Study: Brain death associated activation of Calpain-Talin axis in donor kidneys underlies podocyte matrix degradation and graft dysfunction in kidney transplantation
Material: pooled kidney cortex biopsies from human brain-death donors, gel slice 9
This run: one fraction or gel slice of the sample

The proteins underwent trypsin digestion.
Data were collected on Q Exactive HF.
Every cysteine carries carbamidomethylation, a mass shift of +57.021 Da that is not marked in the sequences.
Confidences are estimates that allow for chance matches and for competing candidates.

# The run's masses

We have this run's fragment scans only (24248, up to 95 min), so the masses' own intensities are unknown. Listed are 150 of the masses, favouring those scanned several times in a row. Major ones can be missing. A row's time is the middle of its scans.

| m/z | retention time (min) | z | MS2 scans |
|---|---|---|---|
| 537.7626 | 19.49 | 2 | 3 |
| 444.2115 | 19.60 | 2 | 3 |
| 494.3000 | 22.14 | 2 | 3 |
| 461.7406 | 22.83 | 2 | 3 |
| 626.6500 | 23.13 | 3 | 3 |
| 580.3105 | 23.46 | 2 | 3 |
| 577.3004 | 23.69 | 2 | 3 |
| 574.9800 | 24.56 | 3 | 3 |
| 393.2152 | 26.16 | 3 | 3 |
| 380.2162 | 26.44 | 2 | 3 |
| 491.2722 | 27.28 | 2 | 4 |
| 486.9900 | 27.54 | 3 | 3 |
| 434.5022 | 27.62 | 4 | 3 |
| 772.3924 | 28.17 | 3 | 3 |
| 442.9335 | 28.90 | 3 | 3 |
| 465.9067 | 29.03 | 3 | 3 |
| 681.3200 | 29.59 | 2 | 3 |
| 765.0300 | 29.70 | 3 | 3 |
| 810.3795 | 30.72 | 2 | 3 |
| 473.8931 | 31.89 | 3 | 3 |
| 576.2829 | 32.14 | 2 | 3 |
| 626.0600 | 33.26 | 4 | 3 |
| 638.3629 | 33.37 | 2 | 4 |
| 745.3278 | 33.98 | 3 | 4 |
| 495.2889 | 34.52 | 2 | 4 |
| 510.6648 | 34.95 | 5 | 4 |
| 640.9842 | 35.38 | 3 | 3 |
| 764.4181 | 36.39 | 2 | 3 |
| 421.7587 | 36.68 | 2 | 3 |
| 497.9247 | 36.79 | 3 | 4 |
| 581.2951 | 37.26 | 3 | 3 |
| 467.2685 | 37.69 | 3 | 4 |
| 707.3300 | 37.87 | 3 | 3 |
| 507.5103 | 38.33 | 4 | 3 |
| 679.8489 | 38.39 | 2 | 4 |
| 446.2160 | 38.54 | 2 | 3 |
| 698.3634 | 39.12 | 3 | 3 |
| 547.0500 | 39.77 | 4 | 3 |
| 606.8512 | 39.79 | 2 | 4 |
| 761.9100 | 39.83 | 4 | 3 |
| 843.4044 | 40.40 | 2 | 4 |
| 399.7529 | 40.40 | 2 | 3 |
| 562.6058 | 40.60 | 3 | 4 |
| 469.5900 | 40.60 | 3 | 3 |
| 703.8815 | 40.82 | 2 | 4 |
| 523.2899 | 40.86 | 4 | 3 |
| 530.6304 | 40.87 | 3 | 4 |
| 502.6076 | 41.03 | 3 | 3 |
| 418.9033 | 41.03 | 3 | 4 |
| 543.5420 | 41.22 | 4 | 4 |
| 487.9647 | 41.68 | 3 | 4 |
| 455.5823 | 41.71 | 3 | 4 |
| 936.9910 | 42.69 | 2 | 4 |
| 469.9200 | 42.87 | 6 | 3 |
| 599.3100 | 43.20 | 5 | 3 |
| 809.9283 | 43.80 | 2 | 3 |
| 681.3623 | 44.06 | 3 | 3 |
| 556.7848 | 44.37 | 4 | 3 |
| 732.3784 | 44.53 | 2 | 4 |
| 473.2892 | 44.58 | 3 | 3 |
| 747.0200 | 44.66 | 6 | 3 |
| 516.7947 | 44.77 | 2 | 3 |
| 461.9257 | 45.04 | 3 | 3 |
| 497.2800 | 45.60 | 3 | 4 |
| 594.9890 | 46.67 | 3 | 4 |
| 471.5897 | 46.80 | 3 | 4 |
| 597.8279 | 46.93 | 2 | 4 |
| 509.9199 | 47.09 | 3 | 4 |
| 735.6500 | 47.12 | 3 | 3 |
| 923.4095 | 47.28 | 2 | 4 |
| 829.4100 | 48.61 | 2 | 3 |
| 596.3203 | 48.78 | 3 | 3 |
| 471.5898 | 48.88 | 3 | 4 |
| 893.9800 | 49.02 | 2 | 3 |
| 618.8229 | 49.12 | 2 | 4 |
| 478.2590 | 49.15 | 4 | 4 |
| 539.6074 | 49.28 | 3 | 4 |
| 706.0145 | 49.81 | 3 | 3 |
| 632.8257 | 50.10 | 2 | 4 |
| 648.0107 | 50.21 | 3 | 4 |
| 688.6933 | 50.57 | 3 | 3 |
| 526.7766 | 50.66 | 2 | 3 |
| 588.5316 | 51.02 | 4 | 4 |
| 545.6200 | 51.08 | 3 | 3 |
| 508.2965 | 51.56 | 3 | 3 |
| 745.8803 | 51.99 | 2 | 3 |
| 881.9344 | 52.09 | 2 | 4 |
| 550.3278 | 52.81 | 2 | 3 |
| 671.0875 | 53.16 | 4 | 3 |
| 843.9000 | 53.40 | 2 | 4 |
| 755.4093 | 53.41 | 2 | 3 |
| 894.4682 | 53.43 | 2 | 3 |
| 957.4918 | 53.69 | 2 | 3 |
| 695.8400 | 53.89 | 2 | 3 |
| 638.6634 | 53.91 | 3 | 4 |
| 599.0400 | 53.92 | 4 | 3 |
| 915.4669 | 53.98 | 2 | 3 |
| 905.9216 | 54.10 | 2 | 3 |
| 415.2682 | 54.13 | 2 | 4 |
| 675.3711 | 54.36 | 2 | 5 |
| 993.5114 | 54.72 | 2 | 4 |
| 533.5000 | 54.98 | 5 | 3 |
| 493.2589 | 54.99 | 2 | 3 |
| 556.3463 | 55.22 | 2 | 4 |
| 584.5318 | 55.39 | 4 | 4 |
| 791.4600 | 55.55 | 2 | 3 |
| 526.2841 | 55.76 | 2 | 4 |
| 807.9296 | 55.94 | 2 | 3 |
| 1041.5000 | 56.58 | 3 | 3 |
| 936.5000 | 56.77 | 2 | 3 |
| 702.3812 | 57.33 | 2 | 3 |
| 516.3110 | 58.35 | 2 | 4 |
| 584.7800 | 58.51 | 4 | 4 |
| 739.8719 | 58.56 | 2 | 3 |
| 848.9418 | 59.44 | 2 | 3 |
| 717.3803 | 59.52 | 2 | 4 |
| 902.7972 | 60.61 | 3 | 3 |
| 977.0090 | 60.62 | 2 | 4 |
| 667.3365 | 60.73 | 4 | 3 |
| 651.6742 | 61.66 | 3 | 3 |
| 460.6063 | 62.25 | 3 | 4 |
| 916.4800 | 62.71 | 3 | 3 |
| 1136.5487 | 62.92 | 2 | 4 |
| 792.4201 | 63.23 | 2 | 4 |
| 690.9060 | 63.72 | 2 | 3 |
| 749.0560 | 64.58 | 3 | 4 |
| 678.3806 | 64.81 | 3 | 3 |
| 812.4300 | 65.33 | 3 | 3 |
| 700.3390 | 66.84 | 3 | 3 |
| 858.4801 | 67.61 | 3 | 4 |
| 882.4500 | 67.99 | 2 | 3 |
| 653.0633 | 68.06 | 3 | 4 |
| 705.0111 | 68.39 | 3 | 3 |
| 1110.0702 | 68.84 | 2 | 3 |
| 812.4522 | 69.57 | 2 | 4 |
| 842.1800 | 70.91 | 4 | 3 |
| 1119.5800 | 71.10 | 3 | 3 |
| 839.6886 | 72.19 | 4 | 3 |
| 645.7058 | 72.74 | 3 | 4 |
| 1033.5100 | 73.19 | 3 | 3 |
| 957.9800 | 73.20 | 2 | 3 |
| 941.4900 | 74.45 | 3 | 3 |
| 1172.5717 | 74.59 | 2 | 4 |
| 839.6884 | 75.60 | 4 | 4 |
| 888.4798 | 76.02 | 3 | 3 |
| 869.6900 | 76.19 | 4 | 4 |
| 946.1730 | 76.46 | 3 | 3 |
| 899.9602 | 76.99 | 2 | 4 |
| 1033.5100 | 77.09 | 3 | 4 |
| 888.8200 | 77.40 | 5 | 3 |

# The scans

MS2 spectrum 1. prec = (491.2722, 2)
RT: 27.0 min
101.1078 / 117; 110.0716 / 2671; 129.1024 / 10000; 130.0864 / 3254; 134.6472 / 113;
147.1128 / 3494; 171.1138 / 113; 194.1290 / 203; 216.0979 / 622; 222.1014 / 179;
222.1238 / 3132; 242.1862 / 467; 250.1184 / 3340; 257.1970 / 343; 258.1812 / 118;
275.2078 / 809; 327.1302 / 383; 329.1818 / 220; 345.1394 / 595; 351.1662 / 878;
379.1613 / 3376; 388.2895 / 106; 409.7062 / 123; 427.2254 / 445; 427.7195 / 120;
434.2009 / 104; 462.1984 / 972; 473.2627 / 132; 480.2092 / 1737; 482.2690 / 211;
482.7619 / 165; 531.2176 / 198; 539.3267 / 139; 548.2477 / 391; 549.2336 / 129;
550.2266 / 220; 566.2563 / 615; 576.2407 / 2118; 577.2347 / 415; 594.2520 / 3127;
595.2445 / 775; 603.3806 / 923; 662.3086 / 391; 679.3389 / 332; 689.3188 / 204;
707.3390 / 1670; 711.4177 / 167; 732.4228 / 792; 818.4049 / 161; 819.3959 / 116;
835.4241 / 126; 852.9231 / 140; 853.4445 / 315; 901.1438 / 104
Peptide call: QYTSNIKK
Estimated probability: 90%
From: SEC14-like protein 1 (SEC14L1, Q92503)
Peak assignments: 101.1078 -> immonium K | 129.1024 -> y1-H2O | 130.0864 -> y1-NH3 | 147.1128 -> y1 | 257.1970 -> y2-H2O | 258.1812 -> y2-NH3 | 275.2078 -> y2 | 388.2895 -> y3 | 409.7062 -> b7-NH3^2 | 462.1984 -> b4-H2O | 480.2092 -> b4 | 482.2690 -> precursor-H2O^2 | 482.7619 -> precursor-NH3^2 | 566.2563 -> a5 | 576.2407 -> b5-H2O | 594.2520 -> b5 | 679.3389 -> a6 | 689.3188 -> b6-H2O | 707.3390 -> b6 | 818.4049 -> b7-NH3 | 835.4241 -> b7

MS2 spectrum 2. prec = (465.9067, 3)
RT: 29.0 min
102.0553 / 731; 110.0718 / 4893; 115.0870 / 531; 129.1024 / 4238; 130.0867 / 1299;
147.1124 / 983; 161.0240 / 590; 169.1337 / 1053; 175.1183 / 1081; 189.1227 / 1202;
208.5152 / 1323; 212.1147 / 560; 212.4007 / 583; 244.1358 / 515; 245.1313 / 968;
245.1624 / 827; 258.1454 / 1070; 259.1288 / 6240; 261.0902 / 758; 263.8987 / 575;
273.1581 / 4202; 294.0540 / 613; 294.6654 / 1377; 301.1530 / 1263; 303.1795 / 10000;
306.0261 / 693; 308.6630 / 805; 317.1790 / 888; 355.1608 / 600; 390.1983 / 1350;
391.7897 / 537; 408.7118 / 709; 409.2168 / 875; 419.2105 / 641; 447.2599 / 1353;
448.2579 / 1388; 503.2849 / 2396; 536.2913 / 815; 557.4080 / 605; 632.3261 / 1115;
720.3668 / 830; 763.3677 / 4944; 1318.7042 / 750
Peptide call: HGKNPVMELNEK
Estimated probability: 90%
From: Interleukin enhancer-binding factor 3 (ILF3, Q12906)
Peak assignments: 102.0553 -> immonium E | 110.0718 -> immonium H | 129.1024 -> y1-H2O | 130.0867 -> y1-NH3 | 147.1124 -> y1 | 258.1454 -> y2-H2O | 259.1288 -> y2-NH3 | 308.6630 -> b6-NH3^2 | 317.1790 -> b6^2 | 390.1983 -> y3 | 419.2105 -> b4-H2O | 503.2849 -> y4 | 632.3261 -> y5 | 763.3677 -> y6

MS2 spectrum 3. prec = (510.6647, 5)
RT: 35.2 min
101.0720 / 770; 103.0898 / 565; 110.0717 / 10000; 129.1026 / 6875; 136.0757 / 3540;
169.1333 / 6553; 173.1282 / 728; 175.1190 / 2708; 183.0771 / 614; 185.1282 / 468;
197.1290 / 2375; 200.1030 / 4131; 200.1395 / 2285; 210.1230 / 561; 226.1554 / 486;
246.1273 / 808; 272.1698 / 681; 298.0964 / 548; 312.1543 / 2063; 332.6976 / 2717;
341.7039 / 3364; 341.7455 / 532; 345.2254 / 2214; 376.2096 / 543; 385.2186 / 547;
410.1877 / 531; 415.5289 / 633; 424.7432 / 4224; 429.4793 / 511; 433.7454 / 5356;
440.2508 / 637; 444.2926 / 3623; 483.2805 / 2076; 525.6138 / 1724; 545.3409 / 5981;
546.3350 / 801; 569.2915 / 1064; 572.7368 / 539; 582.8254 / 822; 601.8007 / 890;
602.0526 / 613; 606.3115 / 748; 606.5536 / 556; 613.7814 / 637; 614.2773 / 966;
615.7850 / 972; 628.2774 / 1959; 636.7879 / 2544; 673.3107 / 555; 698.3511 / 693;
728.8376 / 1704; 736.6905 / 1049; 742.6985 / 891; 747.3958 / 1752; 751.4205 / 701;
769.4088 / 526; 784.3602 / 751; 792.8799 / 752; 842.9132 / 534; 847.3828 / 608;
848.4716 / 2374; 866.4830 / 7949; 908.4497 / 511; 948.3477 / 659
Peptide call: KPVDEYKDCHLAQVPSHTVVAR
Estimated probability: 99%
From: Serotransferrin (TF, P02787)
Peak assignments: 101.0720 -> immonium Q | 110.0717 -> immonium H | 136.0757 -> immonium Y | 169.1333 -> int(PV-CO) | 175.1190 -> y1 | 185.1282 -> int(LA) | 197.1290 -> int(PV) | 200.1030 -> int(AQ) | 226.1554 -> b2 | 298.0964 -> int(CH) | 312.1543 -> int(PVD) | 332.6976 -> y6-H2O^2 | 341.7039 -> y6^2 | 345.2254 -> y3 | 376.2096 -> y7-H2O^2 | 385.2186 -> y7^2 | 424.7432 -> y8-H2O^2 | 433.7454 -> y8^2 | 440.2508 -> b4 | 444.2926 -> y4 | 483.2805 -> y9^2 | 525.6138 -> y14^3 | 545.3409 -> y5 | 569.2915 -> b5 | 582.8254 -> y11^2 | 628.2774 -> b10-NH3^2 | 636.7879 -> b10^2 | 751.4205 -> y7-H2O | 784.3602 -> b13-NH3^2 | 792.8799 -> b13^2 | 848.4716 -> y8-H2O | 866.4830 -> y8

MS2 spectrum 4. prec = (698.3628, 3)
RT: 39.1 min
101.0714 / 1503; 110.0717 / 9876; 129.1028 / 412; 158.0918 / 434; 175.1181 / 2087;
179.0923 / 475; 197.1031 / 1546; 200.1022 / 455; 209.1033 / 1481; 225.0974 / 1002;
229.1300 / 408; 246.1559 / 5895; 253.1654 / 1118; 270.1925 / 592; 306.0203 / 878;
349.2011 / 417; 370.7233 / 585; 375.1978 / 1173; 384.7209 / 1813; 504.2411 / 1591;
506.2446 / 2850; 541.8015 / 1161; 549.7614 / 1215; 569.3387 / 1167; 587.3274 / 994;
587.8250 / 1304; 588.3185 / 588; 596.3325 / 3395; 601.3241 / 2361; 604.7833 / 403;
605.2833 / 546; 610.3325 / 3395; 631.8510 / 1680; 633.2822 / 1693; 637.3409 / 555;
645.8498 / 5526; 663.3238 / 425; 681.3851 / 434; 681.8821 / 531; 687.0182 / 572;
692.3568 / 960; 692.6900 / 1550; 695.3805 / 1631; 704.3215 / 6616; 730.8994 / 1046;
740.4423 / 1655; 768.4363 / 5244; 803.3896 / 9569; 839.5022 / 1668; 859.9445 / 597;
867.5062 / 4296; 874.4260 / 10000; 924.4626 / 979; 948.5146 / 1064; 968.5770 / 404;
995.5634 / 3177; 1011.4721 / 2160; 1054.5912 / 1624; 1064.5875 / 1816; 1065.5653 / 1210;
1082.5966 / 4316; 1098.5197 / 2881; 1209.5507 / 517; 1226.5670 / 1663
Peptide call: LRGIEQAVQSHAVAEEEAR
Estimated probability: 99%
From: MICOS complex subunit MIC60 (IMMT, Q16891)
Peak assignments: 101.0714 -> immonium Q | 110.0717 -> immonium H | 158.0918 -> y1-NH3 | 175.1181 -> y1 | 197.1031 -> int(SH-CO) | 200.1022 -> int(QA) | 209.1033 -> int(HA) | 225.0974 -> int(SH) | 229.1300 -> y2-NH3 | 246.1559 -> y2 | 253.1654 -> b2-NH3 | 270.1925 -> b2 | 349.2011 -> b6^2 | 375.1978 -> y3 | 384.7209 -> b7^2 | 504.2411 -> y4 | 506.2446 -> y9^2 | 541.8015 -> b10^2 | 549.7614 -> y10^2 | 569.3387 -> b5 | 601.3241 -> b11-H2O^2 | 604.7833 -> y11-H2O^2 | 605.2833 -> y11-NH3^2 | 610.3325 -> b11^2 | 633.2822 -> y5 | 637.3409 -> b12-NH3^2 | 645.8498 -> b12^2 | 663.3238 -> y12^2 | 692.3568 -> precursor-H2O^3 | 692.6900 -> precursor-NH3^3 | 695.3805 -> b13^2 | 704.3215 -> y6 | 730.8994 -> b14^2 | 740.4423 -> a7 | 768.4363 -> b7 | 803.3896 -> y7 | 859.9445 -> b16^2 | 867.5062 -> b8 | 874.4260 -> y8 | 924.4626 -> b17^2 | 995.5634 -> b9 | 1064.5875 -> b10-H2O | 1065.5653 -> b10-NH3 | 1082.5966 -> b10 | 1098.5197 -> y10 | 1209.5507 -> y11-NH3 | 1226.5670 -> y11

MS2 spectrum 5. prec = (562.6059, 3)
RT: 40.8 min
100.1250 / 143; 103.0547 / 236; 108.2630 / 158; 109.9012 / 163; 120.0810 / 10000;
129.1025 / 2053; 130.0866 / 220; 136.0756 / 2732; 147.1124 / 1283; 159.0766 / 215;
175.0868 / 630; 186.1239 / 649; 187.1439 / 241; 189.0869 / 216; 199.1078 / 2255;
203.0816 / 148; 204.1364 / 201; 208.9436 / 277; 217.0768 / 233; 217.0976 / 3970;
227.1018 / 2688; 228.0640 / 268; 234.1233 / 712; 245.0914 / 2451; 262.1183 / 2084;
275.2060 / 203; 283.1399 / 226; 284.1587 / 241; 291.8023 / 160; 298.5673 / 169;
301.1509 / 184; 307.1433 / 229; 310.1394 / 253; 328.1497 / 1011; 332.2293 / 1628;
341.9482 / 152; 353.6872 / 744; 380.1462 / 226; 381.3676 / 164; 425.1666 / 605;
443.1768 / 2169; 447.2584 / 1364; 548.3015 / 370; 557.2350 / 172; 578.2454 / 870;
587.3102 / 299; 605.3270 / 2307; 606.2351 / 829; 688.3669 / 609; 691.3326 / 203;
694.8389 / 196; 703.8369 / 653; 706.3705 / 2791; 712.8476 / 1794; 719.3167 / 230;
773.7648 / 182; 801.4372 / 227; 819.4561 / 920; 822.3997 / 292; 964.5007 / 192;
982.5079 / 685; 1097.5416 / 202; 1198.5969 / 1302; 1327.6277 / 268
Peptide call: FNPETDYLTGTDGKK
Estimated probability: 99%
From: Aconitate hydratase, mitochondrial (ACO2, Q99798)
Peak assignments: 120.0810 -> immonium F | 129.1025 -> y1-H2O | 130.0866 -> y1-NH3 | 136.0756 -> immonium Y | 147.1124 -> y1 | 159.0766 -> int(TG) | 186.1239 -> int(GK) | 199.1078 -> int(PE-CO) | 227.1018 -> int(PE) | 234.1233 -> a2 | 245.0914 -> b2-NH3 | 262.1183 -> b2 | 275.2060 -> y2 | 301.1509 -> int(DGK) | 310.1394 -> int(PET-H2O) | 328.1497 -> int(PET) | 332.2293 -> y3 | 353.6872 -> y7^2 | 380.1462 -> int(TDY) | 443.1768 -> int(PETD) | 447.2584 -> y4 | 548.3015 -> y5 | 587.3102 -> y6-H2O | 605.3270 -> y6 | 606.2351 -> int(PETDY) | 688.3669 -> y7-H2O | 703.8369 -> y13-H2O^2 | 706.3705 -> y7 | 712.8476 -> y13^2 | 801.4372 -> y8-H2O | 819.4561 -> y8 | 964.5007 -> y9-H2O | 982.5079 -> y9 | 1097.5416 -> y10 | 1198.5969 -> y11 | 1327.6277 -> y12

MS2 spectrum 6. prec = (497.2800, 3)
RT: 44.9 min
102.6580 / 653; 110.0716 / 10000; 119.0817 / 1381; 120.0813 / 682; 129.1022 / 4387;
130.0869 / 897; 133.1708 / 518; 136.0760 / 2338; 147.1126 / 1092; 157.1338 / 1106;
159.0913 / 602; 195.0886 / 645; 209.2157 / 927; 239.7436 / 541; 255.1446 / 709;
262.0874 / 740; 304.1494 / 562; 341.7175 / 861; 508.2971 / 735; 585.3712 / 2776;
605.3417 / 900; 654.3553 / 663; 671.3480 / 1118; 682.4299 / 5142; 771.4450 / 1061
Peptide call: HGSIIYHPSLLPR
Estimated probability: 70%
Could also be: HGSIIYHPSILPR [20%]
From: Cytosolic 10-formyltetrahydrofolate dehydrogenase (ALDH1L1, O75891) (or a close relative)
Peak assignments, assuming the first: 110.0716 -> immonium H | 136.0760 -> immonium Y | 195.0886 -> b2 | 255.1446 -> y2-NH3 | 341.7175 -> y6^2 | 508.2971 -> b5 | 585.3712 -> y5 | 671.3480 -> b6 | 682.4299 -> y6

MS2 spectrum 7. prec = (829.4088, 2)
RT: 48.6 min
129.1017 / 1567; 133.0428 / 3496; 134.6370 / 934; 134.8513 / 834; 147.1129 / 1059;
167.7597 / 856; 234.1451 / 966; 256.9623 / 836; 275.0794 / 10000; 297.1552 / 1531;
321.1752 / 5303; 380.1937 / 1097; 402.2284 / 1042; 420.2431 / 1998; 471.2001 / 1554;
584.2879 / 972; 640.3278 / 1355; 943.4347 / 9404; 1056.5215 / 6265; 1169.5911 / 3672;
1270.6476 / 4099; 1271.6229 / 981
Peptide call: GGCITLISSEGYVSSK
Estimated probability: 99%
From: Polymeric immunoglobulin receptor (PIGR, P01833)
Peak assignments: 129.1017 -> y1-H2O | 133.0428 -> immonium C(cam) | 147.1129 -> y1 | 234.1451 -> y2 | 275.0794 -> b3 | 321.1752 -> y3 | 402.2284 -> y4-H2O | 420.2431 -> y4 | 471.2001 -> b5-H2O | 584.2879 -> b6-H2O | 640.3278 -> y6 | 943.4347 -> y9 | 1056.5215 -> y10 | 1169.5911 -> y11 | 1270.6476 -> y12

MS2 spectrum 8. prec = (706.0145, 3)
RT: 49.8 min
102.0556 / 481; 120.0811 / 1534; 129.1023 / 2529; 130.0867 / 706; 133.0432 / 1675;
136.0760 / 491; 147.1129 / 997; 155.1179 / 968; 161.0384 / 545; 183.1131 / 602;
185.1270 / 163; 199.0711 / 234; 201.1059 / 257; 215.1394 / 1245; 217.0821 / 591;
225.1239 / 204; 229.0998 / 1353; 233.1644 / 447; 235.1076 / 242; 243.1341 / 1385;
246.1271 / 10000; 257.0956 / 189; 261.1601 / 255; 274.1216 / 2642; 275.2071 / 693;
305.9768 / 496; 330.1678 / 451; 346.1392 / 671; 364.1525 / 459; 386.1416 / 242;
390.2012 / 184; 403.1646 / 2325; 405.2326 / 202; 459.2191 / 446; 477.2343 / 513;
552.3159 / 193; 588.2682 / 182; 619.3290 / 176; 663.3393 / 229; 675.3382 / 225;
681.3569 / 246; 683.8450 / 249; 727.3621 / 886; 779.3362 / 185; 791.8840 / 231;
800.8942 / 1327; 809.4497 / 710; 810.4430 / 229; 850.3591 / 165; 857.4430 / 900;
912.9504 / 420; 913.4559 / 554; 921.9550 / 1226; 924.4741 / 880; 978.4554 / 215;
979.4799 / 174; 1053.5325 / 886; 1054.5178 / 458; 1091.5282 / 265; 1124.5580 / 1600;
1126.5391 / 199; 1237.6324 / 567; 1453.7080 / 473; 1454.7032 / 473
Peptide call: CLELFSELAEDKENYKK
Estimated probability: 99%
From: Heat shock protein HSP 90-beta (HSP90AB1, P08238)
Peak assignments: 102.0556 -> immonium E | 120.0811 -> immonium F | 129.1023 -> y1-H2O | 130.0867 -> y1-NH3 | 133.0432 -> a1 | 136.0760 -> immonium Y | 147.1129 -> y1 | 185.1270 -> int(LA) | 199.0711 -> int(SE-H2O) | 215.1394 -> int(LE-CO) | 217.0821 -> int(SE) | 225.1239 -> int(LE-H2O) | 233.1644 -> int(LF-CO) | 235.1076 -> int(FS) | 243.1341 -> int(LE) | 246.1271 -> a2 | 261.1601 -> int(LF) | 274.1216 -> b2 | 275.2071 -> y2 | 330.1678 -> int(SEL) | 346.1392 -> int(FSE-H2O) | 364.1525 -> int(FSE) | 390.2012 -> int(ELF) | 403.1646 -> b3 | 405.2326 -> y6^2 | 477.2343 -> int(ELFS) | 552.3159 -> y4 | 619.3290 -> y10^2 | 663.3393 -> y5-H2O | 675.3382 -> y11-NH3^2 | 681.3569 -> y5 | 683.8450 -> y11^2 | 727.3621 -> y12^2 | 791.8840 -> y13-H2O^2 | 800.8942 -> y13^2 | 809.4497 -> y6 | 857.4430 -> y14^2 | 912.9504 -> y15-H2O^2 | 913.4559 -> y15-NH3^2 | 921.9550 -> y15^2 | 924.4741 -> y7 | 1053.5325 -> y8 | 1124.5580 -> y9 | 1237.6324 -> y10 | 1453.7080 -> y12 | 1454.7032 -> y12 13C

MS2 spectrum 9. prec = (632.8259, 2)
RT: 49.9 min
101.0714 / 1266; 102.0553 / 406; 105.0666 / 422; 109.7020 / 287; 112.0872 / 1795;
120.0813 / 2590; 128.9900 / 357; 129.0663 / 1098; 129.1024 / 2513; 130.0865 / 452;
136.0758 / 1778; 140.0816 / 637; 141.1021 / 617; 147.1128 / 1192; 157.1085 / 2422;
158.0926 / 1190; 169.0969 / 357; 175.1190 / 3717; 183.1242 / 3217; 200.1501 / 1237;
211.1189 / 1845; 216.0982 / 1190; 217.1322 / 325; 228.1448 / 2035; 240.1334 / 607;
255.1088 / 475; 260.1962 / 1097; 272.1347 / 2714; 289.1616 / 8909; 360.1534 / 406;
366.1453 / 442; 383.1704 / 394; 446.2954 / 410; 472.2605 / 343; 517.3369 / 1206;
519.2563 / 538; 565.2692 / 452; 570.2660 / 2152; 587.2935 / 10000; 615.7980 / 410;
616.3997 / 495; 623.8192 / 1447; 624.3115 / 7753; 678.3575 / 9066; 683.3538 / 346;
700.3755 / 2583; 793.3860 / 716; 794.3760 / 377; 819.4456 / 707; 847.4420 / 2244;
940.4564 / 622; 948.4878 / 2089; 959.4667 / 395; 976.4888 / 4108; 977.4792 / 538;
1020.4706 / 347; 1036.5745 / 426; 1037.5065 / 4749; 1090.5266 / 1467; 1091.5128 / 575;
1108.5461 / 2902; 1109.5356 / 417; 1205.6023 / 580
Peptide call: RAPFDLFENR
Estimated probability: 99%
From: Heat shock protein HSP 90-alpha (HSP90AA1, P07900)
Peak assignments: 102.0553 -> immonium E | 112.0872 -> immonium R-NH3 | 120.0813 -> immonium F | 141.1021 -> int(AP-CO) | 157.1085 -> y1-H2O | 158.0926 -> y1-NH3 | 169.0969 -> int(AP) | 175.1190 -> y1 | 200.1501 -> a2 | 211.1189 -> b2-NH3 | 228.1448 -> b2 | 272.1347 -> y2-NH3 | 289.1616 -> y2 | 360.1534 -> int(PFD) | 472.2605 -> b4 | 519.2563 -> y8^2 | 565.2692 -> y4 | 570.2660 -> b5-NH3 | 587.2935 -> b5 | 623.8192 -> precursor-H2O^2 | 624.3115 -> precursor-NH3^2 | 678.3575 -> y5 | 683.3538 -> b6-NH3 | 700.3755 -> b6 | 793.3860 -> y6 | 819.4456 -> a7 | 847.4420 -> b7 | 940.4564 -> y7 | 948.4878 -> a8 | 959.4667 -> b8-NH3 | 976.4888 -> b8 | 1020.4706 -> y8-NH3 | 1037.5065 -> y8 | 1090.5266 -> b9 | 1091.5128 -> y9-NH3 | 1108.5461 -> y9

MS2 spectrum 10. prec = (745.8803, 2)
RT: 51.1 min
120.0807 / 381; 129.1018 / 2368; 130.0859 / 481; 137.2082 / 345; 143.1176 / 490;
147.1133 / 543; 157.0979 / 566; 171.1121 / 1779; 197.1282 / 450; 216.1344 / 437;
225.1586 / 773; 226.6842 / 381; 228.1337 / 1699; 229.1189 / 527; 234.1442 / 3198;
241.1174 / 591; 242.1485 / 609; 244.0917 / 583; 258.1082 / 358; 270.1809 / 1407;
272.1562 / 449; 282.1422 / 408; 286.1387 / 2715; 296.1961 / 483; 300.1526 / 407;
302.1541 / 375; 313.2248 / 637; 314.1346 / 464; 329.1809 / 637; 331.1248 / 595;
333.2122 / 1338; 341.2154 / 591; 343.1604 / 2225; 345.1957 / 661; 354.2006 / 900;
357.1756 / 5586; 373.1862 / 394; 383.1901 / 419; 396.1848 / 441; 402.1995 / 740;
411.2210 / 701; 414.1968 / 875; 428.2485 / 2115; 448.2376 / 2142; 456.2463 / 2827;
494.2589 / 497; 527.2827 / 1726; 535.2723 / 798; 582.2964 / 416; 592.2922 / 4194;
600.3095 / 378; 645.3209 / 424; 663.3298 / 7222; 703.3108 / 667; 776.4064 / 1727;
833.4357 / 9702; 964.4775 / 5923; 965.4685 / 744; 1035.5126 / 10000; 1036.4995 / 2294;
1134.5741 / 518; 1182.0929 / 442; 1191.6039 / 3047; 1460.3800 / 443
Peptide call: ADIGVAMGIAGSDVSK
Estimated probability: 99%
From: Sodium/potassium-transporting ATPase subunit alpha-1 (ATP1A1, P05023) (or a close relative)
Peak assignments: 129.1018 -> y1-H2O | 130.0859 -> y1-NH3 | 143.1176 -> int(IG-CO) | 147.1133 -> y1 | 157.0979 -> int(GV) | 171.1121 -> int(IG) | 216.1344 -> y2-H2O | 228.1337 -> int(GVA) | 229.1189 -> int(DI) | 234.1442 -> y2 | 242.1485 -> int(GIA) | 270.1809 -> int(IGV) | 272.1562 -> a3 | 282.1422 -> b3-H2O | 286.1387 -> int(DIG) | 300.1526 -> b3 | 302.1541 -> int(VAM) | 329.1809 -> a4 | 331.1248 -> int(AGSD) | 333.2122 -> y3 | 341.2154 -> int(IGVA) | 357.1756 -> b4 | 428.2485 -> a5 | 448.2376 -> y4 | 456.2463 -> b5 | 527.2827 -> b6 | 535.2723 -> y5 | 592.2922 -> y6 | 645.3209 -> y7-H2O | 663.3298 -> y7 | 776.4064 -> y8 | 833.4357 -> y9 | 964.4775 -> y10 | 1035.5126 -> y11 | 1134.5741 -> y12 | 1191.6039 -> y13

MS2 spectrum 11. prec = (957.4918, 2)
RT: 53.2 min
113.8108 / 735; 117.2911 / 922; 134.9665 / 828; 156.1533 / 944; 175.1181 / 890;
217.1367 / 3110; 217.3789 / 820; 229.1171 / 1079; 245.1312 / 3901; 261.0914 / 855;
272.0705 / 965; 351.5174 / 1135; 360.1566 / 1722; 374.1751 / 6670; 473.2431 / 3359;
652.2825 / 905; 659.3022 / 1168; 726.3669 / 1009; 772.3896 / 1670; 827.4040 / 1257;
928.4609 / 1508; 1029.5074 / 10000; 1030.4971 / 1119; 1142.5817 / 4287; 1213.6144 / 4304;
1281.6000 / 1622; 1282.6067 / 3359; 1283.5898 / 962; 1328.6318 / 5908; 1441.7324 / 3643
Peptide call: IMEVIDAITTTAQSHQR
Estimated probability: 99%
From: ATP-dependent 6-phosphofructokinase, liver type (PFKL, P17858)
Peak assignments: 175.1181 -> y1 | 217.1367 -> a2 | 229.1171 -> int(EV) | 245.1312 -> b2 | 261.0914 -> int(ME) | 360.1566 -> int(MEV) | 374.1751 -> b3 | 473.2431 -> b4 | 726.3669 -> y6 | 772.3896 -> b7 | 827.4040 -> y7 | 928.4609 -> y8 | 1029.5074 -> y9 | 1142.5817 -> y10 | 1213.6144 -> y11 | 1328.6318 -> y12 | 1441.7324 -> y13

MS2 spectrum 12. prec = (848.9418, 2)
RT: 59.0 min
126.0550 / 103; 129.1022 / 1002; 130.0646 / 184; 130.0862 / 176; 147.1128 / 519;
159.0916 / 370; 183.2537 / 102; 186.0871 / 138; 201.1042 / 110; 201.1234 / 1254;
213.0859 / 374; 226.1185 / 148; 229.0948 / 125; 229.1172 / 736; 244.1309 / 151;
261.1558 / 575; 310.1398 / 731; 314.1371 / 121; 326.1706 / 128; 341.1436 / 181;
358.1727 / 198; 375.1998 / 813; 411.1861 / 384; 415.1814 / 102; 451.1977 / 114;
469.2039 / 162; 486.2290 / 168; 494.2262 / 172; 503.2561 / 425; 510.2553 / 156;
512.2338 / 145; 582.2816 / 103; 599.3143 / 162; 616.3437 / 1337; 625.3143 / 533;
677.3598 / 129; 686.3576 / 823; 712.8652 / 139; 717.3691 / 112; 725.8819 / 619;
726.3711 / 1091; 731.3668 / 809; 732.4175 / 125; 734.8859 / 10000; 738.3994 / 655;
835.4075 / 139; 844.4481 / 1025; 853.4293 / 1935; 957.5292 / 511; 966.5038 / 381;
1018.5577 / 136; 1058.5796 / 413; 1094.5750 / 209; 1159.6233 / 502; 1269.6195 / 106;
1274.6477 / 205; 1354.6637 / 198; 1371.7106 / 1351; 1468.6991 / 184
Peptide call: DLPPDTTLLDLQNNK
Estimated probability: 99%
From: Decorin (DCN, P07585)
Peak assignments: 129.1022 -> y1-H2O | 130.0862 -> y1-NH3 | 147.1128 -> y1 | 201.1234 -> a2 | 213.0859 -> int(PD) | 229.0948 -> int(NN) | 229.1172 -> b2 | 244.1309 -> y2-NH3 | 261.1558 -> y2 | 310.1398 -> int(PPD) | 326.1706 -> b3 | 358.1727 -> y3-NH3 | 375.1998 -> y3 | 411.1861 -> int(PPDT) | 415.1814 -> int(PDTT) | 486.2290 -> y4-NH3 | 503.2561 -> y4 | 512.2338 -> int(PPDTT) | 599.3143 -> y5-NH3 | 616.3437 -> y5 | 625.3143 -> int(PPDTTL) | 677.3598 -> y12-H2O^2 | 686.3576 -> y12^2 | 725.8819 -> y13-H2O^2 | 726.3711 -> y13-NH3^2 | 731.3668 -> y6 | 734.8859 -> y13^2 | 835.4075 -> b8-H2O | 844.4481 -> y7 | 853.4293 -> b8 | 957.5292 -> y8 | 966.5038 -> b9 | 1058.5796 -> y9 | 1159.6233 -> y10 | 1274.6477 -> y11 | 1354.6637 -> y12-NH3 | 1371.7106 -> y12

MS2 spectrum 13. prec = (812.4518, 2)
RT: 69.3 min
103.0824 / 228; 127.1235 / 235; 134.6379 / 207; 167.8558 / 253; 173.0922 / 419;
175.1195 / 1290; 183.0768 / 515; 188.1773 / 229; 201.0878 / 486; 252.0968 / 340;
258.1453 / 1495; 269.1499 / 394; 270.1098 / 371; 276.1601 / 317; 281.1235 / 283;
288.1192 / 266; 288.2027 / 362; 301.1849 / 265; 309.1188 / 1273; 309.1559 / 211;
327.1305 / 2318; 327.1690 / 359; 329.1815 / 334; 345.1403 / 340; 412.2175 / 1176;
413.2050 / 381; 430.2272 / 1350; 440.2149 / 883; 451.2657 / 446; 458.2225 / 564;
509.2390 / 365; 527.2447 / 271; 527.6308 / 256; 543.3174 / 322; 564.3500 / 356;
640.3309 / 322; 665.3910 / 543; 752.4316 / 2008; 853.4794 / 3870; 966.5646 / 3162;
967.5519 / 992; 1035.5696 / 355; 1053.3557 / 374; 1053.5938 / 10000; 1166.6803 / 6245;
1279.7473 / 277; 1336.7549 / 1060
Peptide call: EASGLLSLTSTLYLR
Estimated probability: 99%
From: Basal cell adhesion molecule (BCAM, P50895)
Peak assignments: 173.0922 -> a2 | 175.1195 -> y1 | 183.0768 -> b2-H2O | 201.0878 -> b2 | 258.1453 -> int(SGL) | 270.1098 -> b3-H2O | 288.1192 -> b3 | 288.2027 -> y2 | 327.1305 -> b4-H2O | 329.1815 -> int(ASGL) | 345.1403 -> b4 | 430.2272 -> a5 | 440.2149 -> b5-H2O | 451.2657 -> y3 | 458.2225 -> b5 | 564.3500 -> y4 | 640.3309 -> b7-H2O | 665.3910 -> y5 | 752.4316 -> y6 | 853.4794 -> y7 | 966.5646 -> y8 | 1035.5696 -> y9-H2O | 1053.5938 -> y9 | 1166.6803 -> y10 | 1279.7473 -> y11

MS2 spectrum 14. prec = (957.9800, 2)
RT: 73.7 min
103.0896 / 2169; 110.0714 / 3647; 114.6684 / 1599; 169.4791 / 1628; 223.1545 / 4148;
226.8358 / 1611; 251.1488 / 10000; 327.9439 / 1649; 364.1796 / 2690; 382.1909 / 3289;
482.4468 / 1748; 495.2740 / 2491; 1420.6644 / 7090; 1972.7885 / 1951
Peptide call: HLMLPDFDLLEDIESK
Estimated probability: 60%
From: X-ray repair cross-complementing protein 5 (XRCC5, P13010), if the peptide is right
Peak assignments: 110.0714 -> immonium H | 223.1545 -> a2 | 251.1488 -> b2 | 364.1796 -> b3-H2O | 382.1909 -> b3 | 495.2740 -> b4 | 1420.6644 -> y12

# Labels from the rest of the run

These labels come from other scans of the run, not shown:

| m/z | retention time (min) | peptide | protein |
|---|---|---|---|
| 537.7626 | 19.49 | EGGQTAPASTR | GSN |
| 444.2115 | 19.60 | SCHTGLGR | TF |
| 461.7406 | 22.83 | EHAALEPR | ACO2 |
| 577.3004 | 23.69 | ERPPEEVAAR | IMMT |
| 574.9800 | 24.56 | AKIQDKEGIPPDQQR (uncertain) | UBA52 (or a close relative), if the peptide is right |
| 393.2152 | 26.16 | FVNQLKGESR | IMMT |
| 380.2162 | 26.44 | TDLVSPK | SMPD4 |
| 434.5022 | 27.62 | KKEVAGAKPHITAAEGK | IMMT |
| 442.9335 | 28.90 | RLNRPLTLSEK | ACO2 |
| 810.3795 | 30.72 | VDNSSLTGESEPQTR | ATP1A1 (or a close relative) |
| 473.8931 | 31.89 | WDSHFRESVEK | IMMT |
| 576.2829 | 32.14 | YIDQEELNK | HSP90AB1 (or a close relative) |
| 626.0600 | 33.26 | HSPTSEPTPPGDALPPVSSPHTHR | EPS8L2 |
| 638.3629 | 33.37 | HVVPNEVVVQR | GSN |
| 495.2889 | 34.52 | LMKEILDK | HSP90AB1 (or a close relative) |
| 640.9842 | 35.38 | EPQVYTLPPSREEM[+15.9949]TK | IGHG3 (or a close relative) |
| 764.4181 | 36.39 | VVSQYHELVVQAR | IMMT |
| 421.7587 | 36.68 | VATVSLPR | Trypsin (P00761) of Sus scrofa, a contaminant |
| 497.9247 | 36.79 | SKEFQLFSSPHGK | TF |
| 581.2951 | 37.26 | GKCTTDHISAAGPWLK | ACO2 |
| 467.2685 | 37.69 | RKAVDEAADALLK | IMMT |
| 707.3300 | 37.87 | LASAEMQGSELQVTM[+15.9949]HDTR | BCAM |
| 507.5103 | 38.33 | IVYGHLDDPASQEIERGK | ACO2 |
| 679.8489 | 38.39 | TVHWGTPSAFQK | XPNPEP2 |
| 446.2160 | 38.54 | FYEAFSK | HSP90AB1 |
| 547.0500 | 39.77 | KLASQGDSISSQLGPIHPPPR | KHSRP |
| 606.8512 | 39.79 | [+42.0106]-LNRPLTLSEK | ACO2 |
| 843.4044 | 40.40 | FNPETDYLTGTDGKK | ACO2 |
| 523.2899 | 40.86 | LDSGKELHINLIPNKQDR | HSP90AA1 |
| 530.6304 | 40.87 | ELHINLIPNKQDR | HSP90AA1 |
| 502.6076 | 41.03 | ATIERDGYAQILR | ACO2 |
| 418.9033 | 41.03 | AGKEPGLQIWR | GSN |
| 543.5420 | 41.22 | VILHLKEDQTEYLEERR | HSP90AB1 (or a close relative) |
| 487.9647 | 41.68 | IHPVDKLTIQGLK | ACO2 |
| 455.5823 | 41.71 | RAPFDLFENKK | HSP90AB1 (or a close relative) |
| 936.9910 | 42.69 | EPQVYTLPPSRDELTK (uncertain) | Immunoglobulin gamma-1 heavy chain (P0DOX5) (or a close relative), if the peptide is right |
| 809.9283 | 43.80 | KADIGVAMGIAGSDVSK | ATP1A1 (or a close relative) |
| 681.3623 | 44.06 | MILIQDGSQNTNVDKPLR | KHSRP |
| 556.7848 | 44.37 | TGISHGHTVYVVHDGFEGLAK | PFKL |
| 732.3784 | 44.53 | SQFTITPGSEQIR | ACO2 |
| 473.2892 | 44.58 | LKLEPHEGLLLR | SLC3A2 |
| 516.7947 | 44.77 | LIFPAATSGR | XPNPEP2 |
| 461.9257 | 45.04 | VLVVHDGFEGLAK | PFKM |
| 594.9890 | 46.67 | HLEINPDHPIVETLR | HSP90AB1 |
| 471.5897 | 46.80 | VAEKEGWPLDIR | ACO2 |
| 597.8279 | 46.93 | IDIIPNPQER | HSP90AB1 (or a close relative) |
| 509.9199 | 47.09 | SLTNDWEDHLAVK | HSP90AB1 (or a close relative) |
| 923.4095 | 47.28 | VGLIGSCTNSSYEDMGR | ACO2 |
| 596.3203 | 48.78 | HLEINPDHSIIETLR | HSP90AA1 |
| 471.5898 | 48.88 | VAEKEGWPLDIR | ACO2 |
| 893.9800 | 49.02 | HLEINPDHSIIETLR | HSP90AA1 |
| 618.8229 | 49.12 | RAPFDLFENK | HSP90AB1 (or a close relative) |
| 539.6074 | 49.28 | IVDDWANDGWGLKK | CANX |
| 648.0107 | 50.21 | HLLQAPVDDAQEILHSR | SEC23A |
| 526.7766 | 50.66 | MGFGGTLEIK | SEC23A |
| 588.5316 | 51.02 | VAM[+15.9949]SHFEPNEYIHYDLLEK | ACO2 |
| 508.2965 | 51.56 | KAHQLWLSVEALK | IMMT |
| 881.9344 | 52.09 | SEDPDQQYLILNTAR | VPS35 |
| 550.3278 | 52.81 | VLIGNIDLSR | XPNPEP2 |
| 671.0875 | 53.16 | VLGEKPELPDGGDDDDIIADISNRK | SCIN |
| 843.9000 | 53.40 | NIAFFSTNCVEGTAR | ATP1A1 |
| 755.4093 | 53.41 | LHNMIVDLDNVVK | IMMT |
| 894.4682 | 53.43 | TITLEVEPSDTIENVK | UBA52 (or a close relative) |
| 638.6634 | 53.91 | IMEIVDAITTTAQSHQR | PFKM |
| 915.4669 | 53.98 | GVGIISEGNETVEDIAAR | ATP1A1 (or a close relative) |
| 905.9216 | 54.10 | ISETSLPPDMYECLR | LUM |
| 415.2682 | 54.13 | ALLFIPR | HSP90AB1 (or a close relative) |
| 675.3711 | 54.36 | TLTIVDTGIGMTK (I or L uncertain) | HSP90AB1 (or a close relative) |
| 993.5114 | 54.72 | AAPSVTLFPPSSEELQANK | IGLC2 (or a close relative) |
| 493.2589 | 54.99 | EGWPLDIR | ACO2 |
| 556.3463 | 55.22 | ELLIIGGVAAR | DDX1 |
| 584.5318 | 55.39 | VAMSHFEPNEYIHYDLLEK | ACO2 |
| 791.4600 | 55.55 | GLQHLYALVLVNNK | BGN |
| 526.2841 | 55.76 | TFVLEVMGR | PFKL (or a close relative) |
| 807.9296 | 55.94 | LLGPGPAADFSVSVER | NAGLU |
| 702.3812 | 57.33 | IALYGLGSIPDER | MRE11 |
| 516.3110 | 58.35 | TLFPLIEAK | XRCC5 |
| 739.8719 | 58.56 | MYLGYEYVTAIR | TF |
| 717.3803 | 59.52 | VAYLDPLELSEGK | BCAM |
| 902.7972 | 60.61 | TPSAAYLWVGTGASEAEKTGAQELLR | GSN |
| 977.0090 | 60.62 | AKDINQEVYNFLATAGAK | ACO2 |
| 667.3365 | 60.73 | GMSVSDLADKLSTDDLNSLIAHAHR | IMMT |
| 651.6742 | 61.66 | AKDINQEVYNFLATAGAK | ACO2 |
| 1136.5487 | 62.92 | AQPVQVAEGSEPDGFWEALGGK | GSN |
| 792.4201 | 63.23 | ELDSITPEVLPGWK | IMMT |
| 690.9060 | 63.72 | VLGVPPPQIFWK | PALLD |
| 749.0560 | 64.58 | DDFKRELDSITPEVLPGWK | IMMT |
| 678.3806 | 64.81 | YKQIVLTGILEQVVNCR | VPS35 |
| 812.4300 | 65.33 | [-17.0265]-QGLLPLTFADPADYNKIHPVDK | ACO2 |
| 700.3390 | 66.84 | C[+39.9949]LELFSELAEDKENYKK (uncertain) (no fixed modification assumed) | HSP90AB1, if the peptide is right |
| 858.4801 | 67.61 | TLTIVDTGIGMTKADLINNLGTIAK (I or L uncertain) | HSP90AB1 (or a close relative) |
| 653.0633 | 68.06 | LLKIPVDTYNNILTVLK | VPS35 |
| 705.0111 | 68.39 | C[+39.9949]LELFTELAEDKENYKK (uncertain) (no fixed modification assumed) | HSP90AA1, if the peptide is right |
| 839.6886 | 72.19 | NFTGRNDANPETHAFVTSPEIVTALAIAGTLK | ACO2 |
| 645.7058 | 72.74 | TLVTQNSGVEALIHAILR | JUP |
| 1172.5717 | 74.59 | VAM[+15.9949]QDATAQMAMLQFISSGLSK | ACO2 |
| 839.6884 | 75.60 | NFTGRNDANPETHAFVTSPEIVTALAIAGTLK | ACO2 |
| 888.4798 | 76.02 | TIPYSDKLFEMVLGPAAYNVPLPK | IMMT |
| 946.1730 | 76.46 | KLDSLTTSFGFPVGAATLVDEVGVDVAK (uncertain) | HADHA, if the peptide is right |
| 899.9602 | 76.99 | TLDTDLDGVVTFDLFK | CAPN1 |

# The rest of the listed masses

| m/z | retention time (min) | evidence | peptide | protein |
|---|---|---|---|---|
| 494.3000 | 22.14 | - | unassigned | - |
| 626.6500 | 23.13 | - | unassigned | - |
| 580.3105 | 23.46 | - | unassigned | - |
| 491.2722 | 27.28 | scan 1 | QYTSNIKK | SEC14L1 |
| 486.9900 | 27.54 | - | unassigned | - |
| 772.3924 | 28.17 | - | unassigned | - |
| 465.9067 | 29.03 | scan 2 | HGKNPVMELNEK | ILF3 |
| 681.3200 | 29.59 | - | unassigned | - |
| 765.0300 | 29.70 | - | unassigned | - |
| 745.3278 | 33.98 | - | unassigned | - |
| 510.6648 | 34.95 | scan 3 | KPVDEYKDCHLAQVPSHTVVAR | TF |
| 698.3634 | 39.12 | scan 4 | LRGIEQAVQSHAVAEEEAR | IMMT |
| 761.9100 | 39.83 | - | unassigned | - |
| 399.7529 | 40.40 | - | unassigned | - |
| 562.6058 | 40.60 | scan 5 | FNPETDYLTGTDGKK | ACO2 |
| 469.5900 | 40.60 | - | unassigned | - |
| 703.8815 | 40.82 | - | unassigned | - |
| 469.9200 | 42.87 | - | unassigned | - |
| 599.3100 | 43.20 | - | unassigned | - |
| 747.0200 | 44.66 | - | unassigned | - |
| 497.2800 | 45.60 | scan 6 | HGSIIYHPSLLPR (I or L uncertain) | ALDH1L1 (or a close relative) |
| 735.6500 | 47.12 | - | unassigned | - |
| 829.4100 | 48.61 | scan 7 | GGCITLISSEGYVSSK | PIGR |
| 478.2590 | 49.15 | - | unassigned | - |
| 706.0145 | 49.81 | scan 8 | CLELFSELAEDKENYKK | HSP90AB1 |
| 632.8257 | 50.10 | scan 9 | RAPFDLFENR | HSP90AA1 |
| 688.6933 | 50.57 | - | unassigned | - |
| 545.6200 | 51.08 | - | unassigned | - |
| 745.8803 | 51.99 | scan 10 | ADIGVAMGIAGSDVSK | ATP1A1 (or a close relative) |
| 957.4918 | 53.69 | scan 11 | IMEVIDAITTTAQSHQR | PFKL |
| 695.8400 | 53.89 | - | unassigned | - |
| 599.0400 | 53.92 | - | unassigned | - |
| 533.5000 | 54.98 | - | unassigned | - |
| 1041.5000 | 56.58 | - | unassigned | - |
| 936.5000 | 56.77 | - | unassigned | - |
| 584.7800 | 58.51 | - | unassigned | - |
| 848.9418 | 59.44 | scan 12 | DLPPDTTLLDLQNNK | DCN |
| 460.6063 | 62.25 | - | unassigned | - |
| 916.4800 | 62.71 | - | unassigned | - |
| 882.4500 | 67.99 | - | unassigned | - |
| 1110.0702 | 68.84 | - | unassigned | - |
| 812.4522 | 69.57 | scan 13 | EASGLLSLTSTLYLR | BCAM |
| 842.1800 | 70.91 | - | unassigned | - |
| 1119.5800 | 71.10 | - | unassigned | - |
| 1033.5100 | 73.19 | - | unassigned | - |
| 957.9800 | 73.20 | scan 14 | HLMLPDFDLLEDIESK (uncertain) | XRCC5, if the peptide is right |
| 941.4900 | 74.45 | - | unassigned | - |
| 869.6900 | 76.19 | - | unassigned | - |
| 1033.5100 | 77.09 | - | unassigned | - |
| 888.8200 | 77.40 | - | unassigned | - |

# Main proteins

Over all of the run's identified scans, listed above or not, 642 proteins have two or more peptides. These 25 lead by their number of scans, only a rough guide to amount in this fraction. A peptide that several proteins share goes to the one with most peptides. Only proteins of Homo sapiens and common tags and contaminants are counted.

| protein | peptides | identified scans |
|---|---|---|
| Aconitate hydratase, mitochondrial (ACO2, Q99798) | 62 | 323 |
| Heat shock protein HSP 90-beta (HSP90AB1, P08238) | 65 | 247 |
| MICOS complex subunit MIC60 (IMMT, Q16891) | 75 | 186 |
| Heat shock protein HSP 90-alpha (HSP90AA1, P07900) | 37 | 102 |
| Serotransferrin (TF, P02787) | 55 | 95 |
| X-ray repair cross-complementing protein 5 (XRCC5, P13010) | 45 | 91 |
| Sodium/potassium-transporting ATPase subunit alpha-1 (ATP1A1, P05023) | 51 | 89 |
| Gelsolin (GSN, P06396) | 39 | 86 |
| Vacuolar protein sorting-associated protein 35 (VPS35, Q96QK1) | 48 | 82 |
| Calpain-1 catalytic subunit (CAPN1, P07384) | 43 | 68 |
| Trifunctional enzyme subunit alpha, mitochondrial (HADHA, P40939) | 40 | 68 |
| ATP-dependent 6-phosphofructokinase, liver type (PFKL, P17858) | 39 | 65 |
| Peroxisomal bifunctional enzyme (EHHADH, Q08426) | 39 | 62 |
| Scinderin (SCIN, Q9Y6U3) | 38 | 61 |
| Calnexin (CANX, P27824) | 28 | 59 |
| ATP-dependent RNA helicase DDX1 (DDX1, Q92499) | 36 | 55 |
| Albumin (ALB, P02768) | 36 | 53 |
| Epidermal growth factor receptor kinase substrate 8-like protein 2 (EPS8L2, Q9H6S3) | 32 | 53 |
| Acyl-CoA dehydrogenase family member 11 (ACAD11, Q709F0) | 32 | 52 |
| ATP-dependent 6-phosphofructokinase, muscle type (PFKM, P08237) | 28 | 52 |
| Junction plakoglobin (JUP, P14923) | 32 | 47 |
| Basal cell adhesion molecule (BCAM, P50895) | 23 | 47 |
| Threonine--tRNA ligase 1, cytoplasmic (TARS1, P26639) | 38 | 46 |
| Cytosolic 10-formyltetrahydrofolate dehydrogenase (ALDH1L1, O75891) | 36 | 45 |
| ATP-dependent 6-phosphofructokinase, platelet type (PFKP, Q01813) | 34 | 44 |